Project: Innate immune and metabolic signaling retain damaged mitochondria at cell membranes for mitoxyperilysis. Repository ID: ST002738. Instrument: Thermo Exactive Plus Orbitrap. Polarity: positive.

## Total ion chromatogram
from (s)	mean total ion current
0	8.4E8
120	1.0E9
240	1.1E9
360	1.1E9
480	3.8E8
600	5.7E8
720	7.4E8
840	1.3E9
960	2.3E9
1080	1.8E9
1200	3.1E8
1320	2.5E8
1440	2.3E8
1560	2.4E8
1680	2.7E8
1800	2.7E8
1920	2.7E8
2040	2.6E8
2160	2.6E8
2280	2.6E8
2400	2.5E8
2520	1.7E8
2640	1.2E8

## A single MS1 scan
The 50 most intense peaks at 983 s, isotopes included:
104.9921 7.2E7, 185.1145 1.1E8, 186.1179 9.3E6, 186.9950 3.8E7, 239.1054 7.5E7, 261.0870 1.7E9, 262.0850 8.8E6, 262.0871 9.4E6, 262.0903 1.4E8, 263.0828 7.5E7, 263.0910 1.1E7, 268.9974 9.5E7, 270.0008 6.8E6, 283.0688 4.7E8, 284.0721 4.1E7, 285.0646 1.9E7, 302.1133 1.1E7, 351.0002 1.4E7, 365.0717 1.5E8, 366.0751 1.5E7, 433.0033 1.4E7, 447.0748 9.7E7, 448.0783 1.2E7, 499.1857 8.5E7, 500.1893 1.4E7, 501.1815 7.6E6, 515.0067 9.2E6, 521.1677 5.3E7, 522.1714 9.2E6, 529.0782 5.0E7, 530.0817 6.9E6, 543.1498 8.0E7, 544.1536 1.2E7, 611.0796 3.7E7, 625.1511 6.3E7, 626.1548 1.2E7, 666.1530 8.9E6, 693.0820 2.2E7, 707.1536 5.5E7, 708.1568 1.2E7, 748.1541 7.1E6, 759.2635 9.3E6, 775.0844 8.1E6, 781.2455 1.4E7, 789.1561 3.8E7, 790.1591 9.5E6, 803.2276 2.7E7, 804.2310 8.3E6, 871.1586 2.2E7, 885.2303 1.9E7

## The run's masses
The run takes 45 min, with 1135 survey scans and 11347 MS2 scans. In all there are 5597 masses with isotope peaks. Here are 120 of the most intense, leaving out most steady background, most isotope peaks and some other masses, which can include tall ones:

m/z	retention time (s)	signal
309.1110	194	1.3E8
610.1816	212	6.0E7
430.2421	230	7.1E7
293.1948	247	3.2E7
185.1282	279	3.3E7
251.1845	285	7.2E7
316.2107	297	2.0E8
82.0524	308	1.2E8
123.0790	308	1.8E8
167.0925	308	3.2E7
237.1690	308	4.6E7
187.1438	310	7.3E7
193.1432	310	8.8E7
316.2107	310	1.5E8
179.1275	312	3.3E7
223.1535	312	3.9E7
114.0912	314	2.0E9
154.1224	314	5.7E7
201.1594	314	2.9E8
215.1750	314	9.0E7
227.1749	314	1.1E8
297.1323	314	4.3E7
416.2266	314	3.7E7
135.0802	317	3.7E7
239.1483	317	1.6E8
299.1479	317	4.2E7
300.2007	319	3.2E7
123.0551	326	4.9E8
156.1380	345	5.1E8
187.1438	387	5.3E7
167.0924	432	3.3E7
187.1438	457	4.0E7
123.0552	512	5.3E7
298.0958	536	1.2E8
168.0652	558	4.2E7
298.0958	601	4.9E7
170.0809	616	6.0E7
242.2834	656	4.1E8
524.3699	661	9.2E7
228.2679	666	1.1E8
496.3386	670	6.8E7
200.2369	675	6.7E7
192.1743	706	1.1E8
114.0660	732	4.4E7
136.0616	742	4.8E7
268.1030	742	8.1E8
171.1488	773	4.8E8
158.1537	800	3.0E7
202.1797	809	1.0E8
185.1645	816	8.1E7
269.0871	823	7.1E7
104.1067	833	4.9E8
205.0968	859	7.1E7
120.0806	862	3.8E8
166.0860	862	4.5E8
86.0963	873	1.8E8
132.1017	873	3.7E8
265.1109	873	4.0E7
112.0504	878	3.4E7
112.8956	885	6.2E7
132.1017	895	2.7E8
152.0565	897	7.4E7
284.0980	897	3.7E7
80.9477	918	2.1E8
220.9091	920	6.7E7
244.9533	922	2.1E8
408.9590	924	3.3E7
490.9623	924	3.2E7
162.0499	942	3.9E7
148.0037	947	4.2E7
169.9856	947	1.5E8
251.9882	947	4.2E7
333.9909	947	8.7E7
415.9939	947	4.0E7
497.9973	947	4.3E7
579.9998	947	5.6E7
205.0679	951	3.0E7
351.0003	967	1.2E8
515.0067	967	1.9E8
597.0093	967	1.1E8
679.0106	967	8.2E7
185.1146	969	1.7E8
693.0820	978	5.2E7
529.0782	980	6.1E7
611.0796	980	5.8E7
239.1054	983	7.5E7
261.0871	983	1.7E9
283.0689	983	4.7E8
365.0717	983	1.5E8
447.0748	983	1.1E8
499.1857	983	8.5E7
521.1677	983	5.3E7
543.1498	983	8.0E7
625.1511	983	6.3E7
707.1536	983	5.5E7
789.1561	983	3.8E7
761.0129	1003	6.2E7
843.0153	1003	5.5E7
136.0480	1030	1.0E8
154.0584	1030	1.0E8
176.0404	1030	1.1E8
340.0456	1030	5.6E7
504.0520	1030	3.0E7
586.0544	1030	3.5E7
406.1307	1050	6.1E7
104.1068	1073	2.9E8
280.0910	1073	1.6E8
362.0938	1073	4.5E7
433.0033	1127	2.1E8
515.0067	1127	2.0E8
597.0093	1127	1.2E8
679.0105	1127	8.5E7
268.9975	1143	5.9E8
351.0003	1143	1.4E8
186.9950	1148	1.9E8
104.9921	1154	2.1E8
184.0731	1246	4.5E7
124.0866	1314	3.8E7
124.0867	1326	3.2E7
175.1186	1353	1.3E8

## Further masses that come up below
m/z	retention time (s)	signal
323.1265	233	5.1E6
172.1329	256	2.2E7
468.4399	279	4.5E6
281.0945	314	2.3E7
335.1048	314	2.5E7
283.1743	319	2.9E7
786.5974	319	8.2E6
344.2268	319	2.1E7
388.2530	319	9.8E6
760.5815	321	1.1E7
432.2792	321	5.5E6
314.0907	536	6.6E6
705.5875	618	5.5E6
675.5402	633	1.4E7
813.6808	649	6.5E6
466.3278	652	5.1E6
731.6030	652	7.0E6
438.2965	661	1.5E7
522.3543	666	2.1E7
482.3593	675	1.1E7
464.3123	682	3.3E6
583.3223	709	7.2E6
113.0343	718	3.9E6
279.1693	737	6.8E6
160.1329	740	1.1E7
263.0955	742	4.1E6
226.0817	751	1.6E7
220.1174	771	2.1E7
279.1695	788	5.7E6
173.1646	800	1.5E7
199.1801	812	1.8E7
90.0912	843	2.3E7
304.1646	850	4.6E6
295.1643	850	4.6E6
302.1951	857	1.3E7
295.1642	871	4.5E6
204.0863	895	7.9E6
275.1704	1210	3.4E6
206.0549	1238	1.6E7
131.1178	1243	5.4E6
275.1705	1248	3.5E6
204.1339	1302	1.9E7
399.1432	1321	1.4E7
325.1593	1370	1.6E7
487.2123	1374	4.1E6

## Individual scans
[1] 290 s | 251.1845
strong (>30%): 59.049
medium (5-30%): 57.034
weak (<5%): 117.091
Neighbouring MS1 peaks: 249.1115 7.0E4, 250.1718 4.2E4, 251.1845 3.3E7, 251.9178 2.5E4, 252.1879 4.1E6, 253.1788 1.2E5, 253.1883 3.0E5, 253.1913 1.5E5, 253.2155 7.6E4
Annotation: [M+H]+ of C12H26O5; best candidate, uncertain: Tetrapropylene glycol, CC(O)COC(C)COC(C)COC(C)CO. Confidence 0.53.
Peaks: 57.034: C3H5O+; 59.049: C3H7O+; 117.091: C6H13O2+
Chance of each structure for C12H26O5 [M+H]+: Tetrapropylene glycol, CC(O)COC(C)COC(C)COC(C)CO (0.53); CC(O)COCC(C)OC(C)COCC(C)O (0.07); 1-[2-[2-(2-hydroxypropoxy)propoxy]propoxy]propan-2-ol, CC(O)COCC(C)OCC(C)OCC(C)O (0.06); 3-[3-[3-(3-hydroxypropoxy)propoxy]propoxy]propan-1-ol, OCCCOCCCOCCCOCCCO (0.04); other (0.30)

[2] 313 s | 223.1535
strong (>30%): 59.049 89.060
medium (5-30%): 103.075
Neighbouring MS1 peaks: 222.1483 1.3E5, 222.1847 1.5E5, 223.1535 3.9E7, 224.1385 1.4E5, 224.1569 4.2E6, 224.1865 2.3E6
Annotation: [M+H]+ of C10H22O5; probably Tetraglyme, COCCOCCOCCOCCOC or a near isomer. Confidence 0.73. Class: Organooxygen compounds.
Peaks: 59.049: C3H7O+; 89.060: C4H9O2+; 103.075: C5H11O2+
Chance of each structure for C10H22O5 [M+H]+: Tetraglyme, COCCOCCOCCOCCOC (0.39); CC(O)COC(C)COCCOCCO (in silico) (0.04); other (0.57)

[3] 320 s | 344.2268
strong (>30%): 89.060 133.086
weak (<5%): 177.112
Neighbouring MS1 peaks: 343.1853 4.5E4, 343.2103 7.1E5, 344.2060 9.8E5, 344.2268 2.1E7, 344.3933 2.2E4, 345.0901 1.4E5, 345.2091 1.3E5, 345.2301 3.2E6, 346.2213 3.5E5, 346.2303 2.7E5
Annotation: heptaethylene glycol, OCCOCCOCCOCCOCCOCCOCCO or a close isomer (C14H30O8, [M+NH4]+). Confidence 0.96.
Peaks: 89.060: C4H9O2+; 133.086: C6H13O3+; 177.112: C8H17O4+
Chance of each structure for C14H30O8 [M+NH4]+: heptaethylene glycol, OCCOCCOCCOCCOCCOCCOCCO (0.47); other (0.53)

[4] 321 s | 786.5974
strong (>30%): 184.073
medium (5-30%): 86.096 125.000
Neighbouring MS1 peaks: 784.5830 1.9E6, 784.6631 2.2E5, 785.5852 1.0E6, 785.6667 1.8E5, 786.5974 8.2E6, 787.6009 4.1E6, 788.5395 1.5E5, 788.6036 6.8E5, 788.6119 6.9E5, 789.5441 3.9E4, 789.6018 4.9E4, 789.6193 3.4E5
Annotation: phosphatidylcholine; PC 36:2; C44H84NO8P; [M+H]+. Sum composition; the individual chains are not resolved.
Peaks: 86.096: C5H12N+; 125.000: C2H6O4P+; 184.073: C5H15NO4P+

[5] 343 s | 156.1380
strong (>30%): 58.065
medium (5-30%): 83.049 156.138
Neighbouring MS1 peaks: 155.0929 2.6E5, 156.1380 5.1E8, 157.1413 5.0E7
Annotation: Likely Triacetonamine, CC1(C)CC(=O)CC(C)(C)N1 (C9H17NO, [M+H]+). Confidence 0.86.
Peaks: 58.065: C3H8N+ (C6H10O lost); 83.049: C5H7O+ (C4H11N lost); 156.138: C9H18NO+ precursor
Chance of each structure for C9H17NO [M+H]+: Triacetonamine, CC1(C)CC(=O)CC(C)(C)N1 (0.86); other (0.14)

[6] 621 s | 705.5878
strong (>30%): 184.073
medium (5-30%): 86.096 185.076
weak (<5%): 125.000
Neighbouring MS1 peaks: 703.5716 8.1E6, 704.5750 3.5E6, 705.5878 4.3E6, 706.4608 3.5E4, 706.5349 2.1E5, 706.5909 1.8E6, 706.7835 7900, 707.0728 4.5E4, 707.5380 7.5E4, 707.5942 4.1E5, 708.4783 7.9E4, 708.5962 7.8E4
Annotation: Lipid: SM 34:0;O2 (C39H81N2O6P, [M+H]+). Sum composition; the individual chains are not resolved.
Peaks: 86.096: C5H12N+; 125.000: C2H6O4P+; 184.073: C5H15NO4P+

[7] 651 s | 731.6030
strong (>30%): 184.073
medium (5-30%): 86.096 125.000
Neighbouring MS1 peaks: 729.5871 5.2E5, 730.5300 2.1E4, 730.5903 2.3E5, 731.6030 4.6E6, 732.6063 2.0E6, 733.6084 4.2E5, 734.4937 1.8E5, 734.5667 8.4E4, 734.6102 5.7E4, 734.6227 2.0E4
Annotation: SM 36:1;O2, C41H83N2O6P, [M+H]+; sphingomyelin by its class-specific fragments. Sum composition; the individual chains are not resolved.
Peaks: 86.096: C5H12N+; 125.000: C2H6O4P+; 184.073: C5H15NO4P+

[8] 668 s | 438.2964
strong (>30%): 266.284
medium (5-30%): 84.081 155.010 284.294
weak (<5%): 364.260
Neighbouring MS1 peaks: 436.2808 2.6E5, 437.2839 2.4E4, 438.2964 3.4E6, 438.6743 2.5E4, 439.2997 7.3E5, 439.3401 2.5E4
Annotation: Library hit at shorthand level: LPE O-16:1 | C21H44NO6P | [M+H]+. The chain is known only by its carbons and double bonds.
Peaks: 84.081: C5H10N+; 155.010: C3H8O5P+; 266.284: C18H36N+; 284.294: C18H38NO+; 364.260: C18H39NO4P+ (C3H6O2 lost)

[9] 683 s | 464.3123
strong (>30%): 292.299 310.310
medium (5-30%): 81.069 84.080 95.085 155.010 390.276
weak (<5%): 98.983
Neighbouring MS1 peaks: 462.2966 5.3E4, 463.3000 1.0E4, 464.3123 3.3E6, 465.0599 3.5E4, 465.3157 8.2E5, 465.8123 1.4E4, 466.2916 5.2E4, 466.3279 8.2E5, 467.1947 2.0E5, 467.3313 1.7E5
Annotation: Lipid LPE O-18:2 (C23H46NO6P, [M+H]+), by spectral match.
Peaks: 81.069: C6H9+; 84.080: C5H10N+; 95.085: C7H11+; 98.983: H4O4P+; 155.010: C3H8O5P+; 292.299: C20H38N+; 310.310: C20H40NO+; 390.276: C20H41NO4P+ (C3H6O2 lost)

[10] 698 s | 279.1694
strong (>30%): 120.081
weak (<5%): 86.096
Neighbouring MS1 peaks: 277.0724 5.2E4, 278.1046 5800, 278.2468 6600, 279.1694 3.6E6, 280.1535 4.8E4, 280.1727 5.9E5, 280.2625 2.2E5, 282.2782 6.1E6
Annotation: Tentatively H-Phe-Leu-OH, CC(C)CC(NC(=O)C(N)Cc1ccccc1)C(=O)O or a related isomer (C15H22N2O3, [M+H]+). Confidence 0.55.
Peaks: 86.096: C5H12N+; 120.081: C8H10N+

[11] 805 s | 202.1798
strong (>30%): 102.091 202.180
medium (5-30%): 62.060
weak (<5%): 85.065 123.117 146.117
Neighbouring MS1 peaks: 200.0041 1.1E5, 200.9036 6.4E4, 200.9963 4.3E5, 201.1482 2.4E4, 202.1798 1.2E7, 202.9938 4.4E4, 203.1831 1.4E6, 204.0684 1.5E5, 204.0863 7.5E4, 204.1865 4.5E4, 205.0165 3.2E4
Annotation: [M+H]+ of 4-Hydroxy-1-(2-hydroxyethyl)-2,2,6,6-tetramethylpiperidine (C11H23NO2); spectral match. CC1(C)CC(O)CC(C)(C)N1CCO.
Peaks: 62.060: C2H8NO+; 85.065: C5H9O+; 102.091: C5H12NO+; 123.117: C9H15+; 146.117: C7H16NO2+ (C4H8 lost); 202.180: C11H24NO2+ precursor

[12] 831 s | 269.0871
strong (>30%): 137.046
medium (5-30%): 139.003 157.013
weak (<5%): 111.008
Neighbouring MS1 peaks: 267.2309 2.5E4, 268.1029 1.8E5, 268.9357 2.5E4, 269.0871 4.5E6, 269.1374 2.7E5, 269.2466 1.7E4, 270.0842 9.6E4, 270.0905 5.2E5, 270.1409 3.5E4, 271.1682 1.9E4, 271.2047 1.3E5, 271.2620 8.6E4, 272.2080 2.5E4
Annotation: Likely Inosine, O=c1nc[nH]c2c1ncn2C1OC(CO)C(O)C1O (C10H12N4O5, [M+H]+). Confidence 0.74. Class: Purine nucleosides.
Peaks: 111.008: C5H3O3+; 137.046: C5H5N4O+ (*n1cnc2c(=O)nc[nH]c21); 157.013: C6H5O5+
Chance of each structure for C10H12N4O5 [M+H]+: Inosine, O=c1nc[nH]c2c1ncn2C1OC(CO)C(O)C1O (0.74); Allopurinol riboside, OCC1OC(n2ncc3c(O)ncnc32)C(O)C1O (0.08); other (0.18)

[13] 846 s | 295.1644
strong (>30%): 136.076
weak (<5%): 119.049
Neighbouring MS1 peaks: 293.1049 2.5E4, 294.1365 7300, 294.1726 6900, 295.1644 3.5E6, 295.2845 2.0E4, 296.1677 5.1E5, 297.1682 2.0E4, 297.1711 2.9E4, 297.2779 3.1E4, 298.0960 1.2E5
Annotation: H-Tyr-Leu-OH, CC(C)CC(NC(=O)C(N)Cc1ccc(O)cc1)C(=O)O or a close isomer (C15H22N2O4, [M+H]+). Confidence 0.94.
Peaks: 119.049: C8H7O+; 136.076: C8H10NO+
Chance of each structure for C15H22N2O4 [M+H]+: H-Tyr-Leu-OH, CC(C)CC(NC(=O)C(N)Cc1ccc(O)cc1)C(=O)O (0.40); H-Tyr-Ile-OH, CCC(C)C(NC(=O)C(N)Cc1ccc(O)cc1)C(=O)O (0.09); other (0.51)

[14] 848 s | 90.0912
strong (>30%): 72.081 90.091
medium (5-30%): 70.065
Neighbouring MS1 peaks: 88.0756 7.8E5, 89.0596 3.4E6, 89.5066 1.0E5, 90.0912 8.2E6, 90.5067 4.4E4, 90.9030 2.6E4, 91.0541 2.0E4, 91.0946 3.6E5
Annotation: Likely Dimethylethanolamine, CN(C)CCO (C4H11NO, [M+H]+). Confidence 0.77.
Peaks: 72.081: C4H10N+ (H2O lost); 90.091: C4H12NO+ precursor
Chance of each structure for C4H11NO [M+H]+: Dimethylethanolamine, CN(C)CCO (0.77); other (0.23)

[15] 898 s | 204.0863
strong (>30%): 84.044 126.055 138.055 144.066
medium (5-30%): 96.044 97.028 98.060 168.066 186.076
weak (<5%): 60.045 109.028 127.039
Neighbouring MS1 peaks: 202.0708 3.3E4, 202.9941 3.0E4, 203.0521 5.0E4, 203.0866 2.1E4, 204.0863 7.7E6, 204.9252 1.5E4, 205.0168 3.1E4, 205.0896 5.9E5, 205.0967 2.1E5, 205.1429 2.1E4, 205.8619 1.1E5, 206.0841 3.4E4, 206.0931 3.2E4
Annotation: N-acetylglucosamine, C8H15NO6, [M+H-H2O]+, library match (level 2). SMILES CC(O)=NC1C(O)OC(CO)C(O)C1O Alternative with the same formula: N-Acetyl-D-Mannosamine (CC(=O)NC(C=O)C(O)C(O)C(O)CO).
Peaks: 60.045: C2H6NO+; 84.044: C4H6NO+; 96.044: C5H6NO+; 97.028: C5H5O2+; 98.060: C5H8NO+; 109.028: C6H5O2+; 126.055: C6H8NO2+ (C2H6O3 lost); 127.039: C6H7O3+ (C2H7NO2 lost); 138.055: C7H8NO2+; 144.066: C6H10NO3+ (C2H4O2 lost); 168.066: C8H10NO3+ (2 H2O lost); 186.076: C8H12NO4+ (H2O lost)

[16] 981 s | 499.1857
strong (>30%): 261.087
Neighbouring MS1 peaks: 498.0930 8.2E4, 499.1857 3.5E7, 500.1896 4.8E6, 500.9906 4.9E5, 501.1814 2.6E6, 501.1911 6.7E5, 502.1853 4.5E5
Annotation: C8H18N2O4S, seen as [2M+Na]+; assigned to 4-(2-Hydroxyethyl)-1-piperazineethanesulfonic acid, O=S(=O)(O)CCN1CCN(CCO)CC1. Confidence 0.91. Class: Diazinanes. This ion alone may not settle the call.

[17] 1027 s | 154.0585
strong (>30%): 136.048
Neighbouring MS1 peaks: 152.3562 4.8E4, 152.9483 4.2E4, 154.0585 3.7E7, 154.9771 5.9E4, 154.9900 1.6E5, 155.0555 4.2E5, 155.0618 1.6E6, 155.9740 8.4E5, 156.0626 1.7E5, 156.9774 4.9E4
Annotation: Likely Creatine, CN(CC(=O)O)C(=N)N (C4H9N3O2, [M+Na]+). Confidence 0.74. Class: Carboxylic acids and derivatives.
Peaks: 136.048: C4H7N3NaO+ (H2O lost)
Chance of each structure for C4H9N3O2 [M+Na]+: Creatine, CN(CC(=O)O)C(=N)N (0.74); other (0.26)

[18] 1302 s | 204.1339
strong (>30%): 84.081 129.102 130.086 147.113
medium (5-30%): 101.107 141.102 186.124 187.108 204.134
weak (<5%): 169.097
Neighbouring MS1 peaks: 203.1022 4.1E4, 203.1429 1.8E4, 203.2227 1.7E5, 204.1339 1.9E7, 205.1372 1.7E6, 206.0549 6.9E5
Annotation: Tentatively GK dipeptide, NCCCCC(NC(=O)CN)C(=O)O or a related isomer (C8H17N3O3, [M+H]+). Confidence 0.51.
Peaks: 84.081: C5H10N+; 101.107: C5H13N2+; 129.102: C6H13N2O+ (C2H5NO2 lost); 130.086: C6H12NO2+ (C2H6N2O lost); 141.102: C7H13N2O+ (CH5NO2 lost); 147.113: C6H15N2O2+ (C2H3NO lost); 169.097: C8H13N2O2+ (H2O + NH3 lost); 186.124: C8H16N3O2+ (H2O lost); 187.108: C8H15N2O3+ (NH3 lost); 204.134: C8H18N3O3+ precursor

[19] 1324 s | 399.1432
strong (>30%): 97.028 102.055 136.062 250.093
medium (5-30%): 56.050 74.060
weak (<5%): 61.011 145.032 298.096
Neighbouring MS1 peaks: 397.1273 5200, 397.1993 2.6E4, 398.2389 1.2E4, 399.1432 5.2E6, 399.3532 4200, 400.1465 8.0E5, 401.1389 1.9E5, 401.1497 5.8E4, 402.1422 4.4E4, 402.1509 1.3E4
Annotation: [M+H]+ of S-adenosyl-L-methionine (C15H22N6O5S); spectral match. C[S+](CCC(N)C(=O)[O-])CC1OC(n2cnc3c(N)ncnc32)C(O)C1O.
Peaks: 56.050: C3H6N+; 61.011: C2H5S+; 74.060: C3H8NO+; 97.028: C5H5O2+; 102.055: C4H8NO2+; 136.062: C5H6N5+ protonated adenine; 145.032: C6H9O2S+; 250.093: C10H12N5O3+ (*CC1OC(n2cnc3c(N)ncnc32)C(O)C1O); 298.096: C11H16N5O3S+

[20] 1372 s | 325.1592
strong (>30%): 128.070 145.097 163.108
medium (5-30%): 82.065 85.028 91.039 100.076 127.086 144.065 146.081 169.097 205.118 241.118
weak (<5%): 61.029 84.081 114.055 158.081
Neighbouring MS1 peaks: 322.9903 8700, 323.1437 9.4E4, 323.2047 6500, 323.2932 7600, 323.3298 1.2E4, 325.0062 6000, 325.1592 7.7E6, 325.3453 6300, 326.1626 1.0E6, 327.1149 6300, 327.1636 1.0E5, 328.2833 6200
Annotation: [M+H]+ of C12H24N2O8; probably 5-(beta-galactosyloxy)-lysine, NCC(CCC(N)C(=O)O)OC1OC(CO)C(O)C(O)C1O or a near isomer. Confidence 0.72. Class: Fatty Acyls.
Peaks: 61.029: C2H5O2+; 82.065: C5H8N+; 84.081: C5H10N+; 85.028: C4H5O2+; 91.039: C3H7O3+; 100.076: C5H10NO+; 114.055: C5H8NO2+; 127.086: C6H11N2O+; 128.070: C6H10NO2+; 144.065: C6H10NO3+; 145.097: C6H13N2O2+; 146.081: C6H12NO3+; 158.081: C7H12NO3+; 163.108: C6H15N2O3+; 169.097: C8H13N2O2+; 205.118: C8H17N2O4+; 241.118: C11H17N2O4+

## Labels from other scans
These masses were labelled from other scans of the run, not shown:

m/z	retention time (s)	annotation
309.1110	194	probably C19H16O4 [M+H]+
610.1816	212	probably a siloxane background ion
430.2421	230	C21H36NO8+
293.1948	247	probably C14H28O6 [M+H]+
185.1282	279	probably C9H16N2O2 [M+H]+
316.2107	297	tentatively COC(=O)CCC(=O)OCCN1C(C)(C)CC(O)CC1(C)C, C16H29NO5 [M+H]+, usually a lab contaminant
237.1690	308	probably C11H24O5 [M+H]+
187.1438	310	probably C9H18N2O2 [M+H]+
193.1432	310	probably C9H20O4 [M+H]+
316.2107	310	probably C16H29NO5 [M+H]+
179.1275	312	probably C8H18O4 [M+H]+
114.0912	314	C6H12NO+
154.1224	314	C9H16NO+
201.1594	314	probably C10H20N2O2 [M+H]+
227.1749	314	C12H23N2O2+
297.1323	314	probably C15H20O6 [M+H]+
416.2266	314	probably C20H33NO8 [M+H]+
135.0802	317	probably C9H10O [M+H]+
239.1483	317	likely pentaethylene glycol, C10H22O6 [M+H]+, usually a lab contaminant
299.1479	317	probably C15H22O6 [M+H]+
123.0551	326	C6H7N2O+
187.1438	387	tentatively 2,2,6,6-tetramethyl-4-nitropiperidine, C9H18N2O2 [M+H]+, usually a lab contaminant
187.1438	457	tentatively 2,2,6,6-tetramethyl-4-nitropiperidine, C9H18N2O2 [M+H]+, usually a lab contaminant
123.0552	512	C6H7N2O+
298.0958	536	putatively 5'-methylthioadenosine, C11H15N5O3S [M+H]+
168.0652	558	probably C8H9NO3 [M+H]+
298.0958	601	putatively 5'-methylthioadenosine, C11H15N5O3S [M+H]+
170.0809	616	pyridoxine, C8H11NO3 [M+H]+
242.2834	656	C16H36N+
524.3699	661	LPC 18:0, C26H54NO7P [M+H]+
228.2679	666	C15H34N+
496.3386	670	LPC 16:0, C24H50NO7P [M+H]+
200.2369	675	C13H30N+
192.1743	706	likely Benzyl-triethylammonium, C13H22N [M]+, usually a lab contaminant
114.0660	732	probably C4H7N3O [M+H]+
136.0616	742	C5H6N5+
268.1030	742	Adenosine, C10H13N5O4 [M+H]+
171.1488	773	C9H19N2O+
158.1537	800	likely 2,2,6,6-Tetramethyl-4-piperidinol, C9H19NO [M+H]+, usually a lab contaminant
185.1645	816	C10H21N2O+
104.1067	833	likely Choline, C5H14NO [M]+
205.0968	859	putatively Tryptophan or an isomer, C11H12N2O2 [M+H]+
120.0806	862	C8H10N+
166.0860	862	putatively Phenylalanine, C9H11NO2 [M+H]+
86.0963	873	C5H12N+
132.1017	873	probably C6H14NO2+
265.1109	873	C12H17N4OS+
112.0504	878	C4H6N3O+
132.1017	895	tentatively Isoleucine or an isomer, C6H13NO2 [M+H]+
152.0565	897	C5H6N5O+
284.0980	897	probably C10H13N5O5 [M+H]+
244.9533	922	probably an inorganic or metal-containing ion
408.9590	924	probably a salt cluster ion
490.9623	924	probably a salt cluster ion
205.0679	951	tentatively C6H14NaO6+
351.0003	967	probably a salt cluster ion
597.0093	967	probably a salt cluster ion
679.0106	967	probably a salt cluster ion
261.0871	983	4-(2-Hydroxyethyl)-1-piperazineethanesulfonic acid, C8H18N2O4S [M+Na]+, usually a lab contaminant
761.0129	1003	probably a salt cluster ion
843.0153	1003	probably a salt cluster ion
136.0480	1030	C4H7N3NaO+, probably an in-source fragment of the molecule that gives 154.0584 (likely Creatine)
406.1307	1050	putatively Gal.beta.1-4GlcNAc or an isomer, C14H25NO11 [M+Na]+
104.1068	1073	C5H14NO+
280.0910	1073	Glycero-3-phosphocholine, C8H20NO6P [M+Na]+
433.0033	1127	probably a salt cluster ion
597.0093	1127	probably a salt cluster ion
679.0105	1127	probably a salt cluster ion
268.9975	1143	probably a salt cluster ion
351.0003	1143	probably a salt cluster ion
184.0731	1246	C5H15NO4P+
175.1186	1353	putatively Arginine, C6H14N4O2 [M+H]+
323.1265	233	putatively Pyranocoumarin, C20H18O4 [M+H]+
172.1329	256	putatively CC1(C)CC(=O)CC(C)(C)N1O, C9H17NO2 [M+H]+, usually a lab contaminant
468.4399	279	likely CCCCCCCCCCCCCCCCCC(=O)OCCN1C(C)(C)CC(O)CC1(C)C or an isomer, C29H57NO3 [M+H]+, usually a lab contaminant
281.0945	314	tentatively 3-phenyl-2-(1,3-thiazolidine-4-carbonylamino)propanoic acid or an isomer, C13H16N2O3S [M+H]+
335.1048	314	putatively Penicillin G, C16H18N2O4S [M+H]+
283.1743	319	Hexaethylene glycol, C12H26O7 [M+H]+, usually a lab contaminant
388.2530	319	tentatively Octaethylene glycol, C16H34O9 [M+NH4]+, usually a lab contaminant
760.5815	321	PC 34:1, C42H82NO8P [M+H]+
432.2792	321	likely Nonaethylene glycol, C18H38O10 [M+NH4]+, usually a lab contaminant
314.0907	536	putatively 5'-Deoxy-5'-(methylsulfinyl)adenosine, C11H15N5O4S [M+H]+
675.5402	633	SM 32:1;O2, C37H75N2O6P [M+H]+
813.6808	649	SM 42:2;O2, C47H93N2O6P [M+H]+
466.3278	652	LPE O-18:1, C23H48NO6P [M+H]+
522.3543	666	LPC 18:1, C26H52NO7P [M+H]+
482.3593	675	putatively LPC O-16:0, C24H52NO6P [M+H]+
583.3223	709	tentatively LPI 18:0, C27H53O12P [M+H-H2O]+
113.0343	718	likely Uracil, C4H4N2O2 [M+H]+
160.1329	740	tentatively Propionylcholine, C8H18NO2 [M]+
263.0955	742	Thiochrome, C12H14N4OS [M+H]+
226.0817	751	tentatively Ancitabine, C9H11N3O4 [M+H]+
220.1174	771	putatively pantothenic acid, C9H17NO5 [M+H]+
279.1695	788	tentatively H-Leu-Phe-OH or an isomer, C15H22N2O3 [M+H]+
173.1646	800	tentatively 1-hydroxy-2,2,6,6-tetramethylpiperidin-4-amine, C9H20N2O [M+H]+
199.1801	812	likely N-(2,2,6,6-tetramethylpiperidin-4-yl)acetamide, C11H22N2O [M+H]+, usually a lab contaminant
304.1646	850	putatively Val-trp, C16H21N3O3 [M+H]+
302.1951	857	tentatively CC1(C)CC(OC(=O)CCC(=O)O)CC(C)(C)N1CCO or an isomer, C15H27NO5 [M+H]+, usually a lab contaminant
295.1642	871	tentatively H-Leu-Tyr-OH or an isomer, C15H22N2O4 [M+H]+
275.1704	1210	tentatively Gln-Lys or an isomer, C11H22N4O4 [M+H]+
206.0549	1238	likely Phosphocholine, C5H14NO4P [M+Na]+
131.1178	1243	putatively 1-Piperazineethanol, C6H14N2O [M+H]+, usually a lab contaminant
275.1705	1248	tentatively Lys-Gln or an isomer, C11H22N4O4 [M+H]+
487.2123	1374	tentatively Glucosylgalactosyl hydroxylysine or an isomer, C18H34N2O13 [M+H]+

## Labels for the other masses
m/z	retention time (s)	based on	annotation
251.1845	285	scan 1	tentatively Tetrapropylene glycol, C12H26O5 [M+H]+, usually a lab contaminant
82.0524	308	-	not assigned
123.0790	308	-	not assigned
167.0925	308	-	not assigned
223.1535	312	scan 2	likely Tetraglyme or an isomer, C10H22O5 [M+H]+, usually a lab contaminant
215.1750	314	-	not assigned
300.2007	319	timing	probably [M+NH4]+ of the molecule that gives 283.1743 (Hexaethylene glycol), usually a lab contaminant
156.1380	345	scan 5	likely Triacetonamine, C9H17NO [M+H]+, usually a lab contaminant
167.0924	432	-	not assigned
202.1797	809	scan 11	putatively 4-Hydroxy-1-(2-hydroxyethyl)-2,2,6,6-tetramethylpiperidine, C11H23NO2 [M+H]+, usually a lab contaminant
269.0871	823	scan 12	likely Inosine, C10H12N4O5 [M+H]+
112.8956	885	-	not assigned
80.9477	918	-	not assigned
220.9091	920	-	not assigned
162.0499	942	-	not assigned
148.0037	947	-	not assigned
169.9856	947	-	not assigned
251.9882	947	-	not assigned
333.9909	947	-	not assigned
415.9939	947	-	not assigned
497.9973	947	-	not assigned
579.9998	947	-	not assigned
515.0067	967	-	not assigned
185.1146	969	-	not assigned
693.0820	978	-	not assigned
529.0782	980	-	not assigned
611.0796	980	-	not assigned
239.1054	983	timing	probably [M+H]+ of the molecule that gives 261.0871 (C8H18N2O4S), usually a lab contaminant
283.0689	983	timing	probably [M+2Na-H]+ of the molecule that gives 261.0871 (C8H18N2O4S), usually a lab contaminant
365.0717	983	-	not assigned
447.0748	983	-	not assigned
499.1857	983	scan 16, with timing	probably [2M+Na]+ of the molecule that gives 261.0871 (C8H18N2O4S), usually a lab contaminant
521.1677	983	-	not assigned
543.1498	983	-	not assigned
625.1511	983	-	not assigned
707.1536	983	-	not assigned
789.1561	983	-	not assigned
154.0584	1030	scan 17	likely Creatine, C4H9N3O2 [M+Na]+
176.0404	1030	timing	probably [M+2Na-H]+ of the molecule that gives 154.0584 (likely Creatine)
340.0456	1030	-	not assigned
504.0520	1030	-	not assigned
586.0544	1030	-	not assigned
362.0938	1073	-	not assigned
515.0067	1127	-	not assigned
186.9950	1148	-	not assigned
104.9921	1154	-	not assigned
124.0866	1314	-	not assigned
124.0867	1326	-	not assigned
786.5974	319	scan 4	PC 36:2, C44H84NO8P [M+H]+
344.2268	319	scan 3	heptaethylene glycol or an isomer, C14H30O8 [M+NH4]+, usually a lab contaminant
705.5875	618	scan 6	SM 34:0;O2, C39H81N2O6P [M+H]+
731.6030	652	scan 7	SM 36:1;O2, C41H83N2O6P [M+H]+
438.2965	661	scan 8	putatively LPE O-16:1, C21H44NO6P [M+H]+
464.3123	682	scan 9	putatively LPE O-18:2, C23H46NO6P [M+H]+
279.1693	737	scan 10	tentatively H-Phe-Leu-OH or an isomer, C15H22N2O3 [M+H]+
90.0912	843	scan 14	likely Dimethylethanolamine, C4H11NO [M+H]+
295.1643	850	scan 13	H-Tyr-Leu-OH or an isomer, C15H22N2O4 [M+H]+
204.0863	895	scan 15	putatively N-acetylglucosamine or an isomer, C8H15NO6 [M+H-H2O]+
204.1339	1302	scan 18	tentatively GK dipeptide or an isomer, C8H17N3O3 [M+H]+
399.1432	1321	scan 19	putatively S-adenosyl-L-methionine, C15H22N6O5S [M+H]+
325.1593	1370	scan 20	likely 5-(beta-galactosyloxy)-lysine or an isomer, C12H24N2O8 [M+H]+

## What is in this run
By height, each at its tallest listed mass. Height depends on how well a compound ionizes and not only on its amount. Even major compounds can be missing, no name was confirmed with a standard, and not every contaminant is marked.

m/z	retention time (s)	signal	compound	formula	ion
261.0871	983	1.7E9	4-(2-Hydroxyethyl)-1-piperazineethanesulfonic acid, usually a lab contaminant	C8H18N2O4S	[M+Na]+
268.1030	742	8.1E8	Adenosine	C10H13N5O4	[M+H]+
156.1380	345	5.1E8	likely Triacetonamine, usually a lab contaminant	C9H17NO	[M+H]+
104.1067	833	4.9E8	likely Choline	C5H14NO	[M]+
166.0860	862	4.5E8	putatively Phenylalanine	C9H11NO2	[M+H]+
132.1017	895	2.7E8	tentatively Isoleucine or an isomer	C6H13NO2	[M+H]+
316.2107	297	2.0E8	tentatively COC(=O)CCC(=O)OCCN1C(C)(C)CC(O)CC1(C)C, usually a lab contaminant	C16H29NO5	[M+H]+
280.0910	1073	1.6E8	Glycero-3-phosphocholine	C8H20NO6P	[M+Na]+
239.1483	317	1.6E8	likely pentaethylene glycol, usually a lab contaminant	C10H22O6	[M+H]+
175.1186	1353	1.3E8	putatively Arginine	C6H14N4O2	[M+H]+
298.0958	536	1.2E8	putatively 5'-methylthioadenosine	C11H15N5O3S	[M+H]+
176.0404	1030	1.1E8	likely Creatine	C4H9N3O2	probably [M+2Na-H]+
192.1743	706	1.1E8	likely Benzyl-triethylammonium, usually a lab contaminant	C13H22N	[M]+
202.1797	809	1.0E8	putatively 4-Hydroxy-1-(2-hydroxyethyl)-2,2,6,6-tetramethylpiperidine, usually a lab contaminant	C11H23NO2	[M+H]+
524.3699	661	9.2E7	LPC 18:0	C26H54NO7P	[M+H]+
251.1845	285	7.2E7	tentatively Tetrapropylene glycol, usually a lab contaminant	C12H26O5	[M+H]+
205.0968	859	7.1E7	putatively Tryptophan or an isomer	C11H12N2O2	[M+H]+
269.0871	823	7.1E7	likely Inosine	C10H12N4O5	[M+H]+
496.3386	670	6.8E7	LPC 16:0	C24H50NO7P	[M+H]+
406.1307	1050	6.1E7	putatively Gal.beta.1-4GlcNAc or an isomer	C14H25NO11	[M+Na]+
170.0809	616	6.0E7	pyridoxine	C8H11NO3	[M+H]+
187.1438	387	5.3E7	tentatively 2,2,6,6-tetramethyl-4-nitropiperidine, usually a lab contaminant	C9H18N2O2	[M+H]+
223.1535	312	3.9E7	likely Tetraglyme or an isomer, usually a lab contaminant	C10H22O5	[M+H]+
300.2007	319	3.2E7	Hexaethylene glycol, usually a lab contaminant	C12H26O7	probably [M+NH4]+
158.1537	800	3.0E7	likely 2,2,6,6-Tetramethyl-4-piperidinol, usually a lab contaminant	C9H19NO	[M+H]+
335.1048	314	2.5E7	putatively Penicillin G	C16H18N2O4S	[M+H]+
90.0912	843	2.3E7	likely Dimethylethanolamine	C4H11NO	[M+H]+
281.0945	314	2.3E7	tentatively 3-phenyl-2-(1,3-thiazolidine-4-carbonylamino)propanoic acid or an isomer	C13H16N2O3S	[M+H]+
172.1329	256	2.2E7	putatively CC1(C)CC(=O)CC(C)(C)N1O, usually a lab contaminant	C9H17NO2	[M+H]+
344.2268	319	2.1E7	heptaethylene glycol or an isomer, usually a lab contaminant	C14H30O8	[M+NH4]+
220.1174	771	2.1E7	putatively pantothenic acid	C9H17NO5	[M+H]+
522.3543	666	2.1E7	LPC 18:1	C26H52NO7P	[M+H]+
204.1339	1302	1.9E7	tentatively GK dipeptide or an isomer	C8H17N3O3	[M+H]+
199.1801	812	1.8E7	likely N-(2,2,6,6-tetramethylpiperidin-4-yl)acetamide, usually a lab contaminant	C11H22N2O	[M+H]+
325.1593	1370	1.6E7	likely 5-(beta-galactosyloxy)-lysine or an isomer	C12H24N2O8	[M+H]+
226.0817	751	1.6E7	tentatively Ancitabine	C9H11N3O4	[M+H]+
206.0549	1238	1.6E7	likely Phosphocholine	C5H14NO4P	[M+Na]+
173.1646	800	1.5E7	tentatively 1-hydroxy-2,2,6,6-tetramethylpiperidin-4-amine	C9H20N2O	[M+H]+
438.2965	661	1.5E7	putatively LPE O-16:1	C21H44NO6P	[M+H]+
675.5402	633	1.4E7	SM 32:1;O2	C37H75N2O6P	[M+H]+
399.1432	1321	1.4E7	putatively S-adenosyl-L-methionine	C15H22N6O5S	[M+H]+
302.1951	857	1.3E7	tentatively CC1(C)CC(OC(=O)CCC(=O)O)CC(C)(C)N1CCO or an isomer, usually a lab contaminant	C15H27NO5	[M+H]+
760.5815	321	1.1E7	PC 34:1	C42H82NO8P	[M+H]+
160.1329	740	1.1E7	tentatively Propionylcholine	C8H18NO2	[M]+
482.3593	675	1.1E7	putatively LPC O-16:0	C24H52NO6P	[M+H]+
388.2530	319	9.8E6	tentatively Octaethylene glycol, usually a lab contaminant	C16H34O9	[M+NH4]+
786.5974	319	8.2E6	PC 36:2	C44H84NO8P	[M+H]+
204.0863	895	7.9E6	putatively N-acetylglucosamine or an isomer	C8H15NO6	[M+H-H2O]+
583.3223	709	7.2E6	tentatively LPI 18:0	C27H53O12P	[M+H-H2O]+
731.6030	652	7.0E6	SM 36:1;O2	C41H83N2O6P	[M+H]+
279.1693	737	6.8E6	tentatively H-Phe-Leu-OH or an isomer	C15H22N2O3	[M+H]+
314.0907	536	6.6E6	putatively 5'-Deoxy-5'-(methylsulfinyl)adenosine	C11H15N5O4S	[M+H]+
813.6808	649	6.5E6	SM 42:2;O2	C47H93N2O6P	[M+H]+
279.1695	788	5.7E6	tentatively H-Leu-Phe-OH or an isomer	C15H22N2O3	[M+H]+
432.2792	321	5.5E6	likely Nonaethylene glycol, usually a lab contaminant	C18H38O10	[M+NH4]+
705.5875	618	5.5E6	SM 34:0;O2	C39H81N2O6P	[M+H]+
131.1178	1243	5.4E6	putatively 1-Piperazineethanol, usually a lab contaminant	C6H14N2O	[M+H]+
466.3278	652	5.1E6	LPE O-18:1	C23H48NO6P	[M+H]+
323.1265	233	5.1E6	putatively Pyranocoumarin	C20H18O4	[M+H]+
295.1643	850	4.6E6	H-Tyr-Leu-OH or an isomer	C15H22N2O4	[M+H]+
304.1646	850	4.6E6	putatively Val-trp	C16H21N3O3	[M+H]+
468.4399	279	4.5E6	likely CCCCCCCCCCCCCCCCCC(=O)OCCN1C(C)(C)CC(O)CC1(C)C or an isomer, usually a lab contaminant	C29H57NO3	[M+H]+
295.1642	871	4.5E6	tentatively H-Leu-Tyr-OH or an isomer	C15H22N2O4	[M+H]+
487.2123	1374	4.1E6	tentatively Glucosylgalactosyl hydroxylysine or an isomer	C18H34N2O13	[M+H]+
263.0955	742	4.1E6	Thiochrome	C12H14N4OS	[M+H]+
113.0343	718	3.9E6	likely Uracil	C4H4N2O2	[M+H]+
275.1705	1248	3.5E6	tentatively Lys-Gln or an isomer	C11H22N4O4	[M+H]+
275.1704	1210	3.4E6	tentatively Gln-Lys or an isomer	C11H22N4O4	[M+H]+
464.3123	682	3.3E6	putatively LPE O-18:2	C23H46NO6P	[M+H]+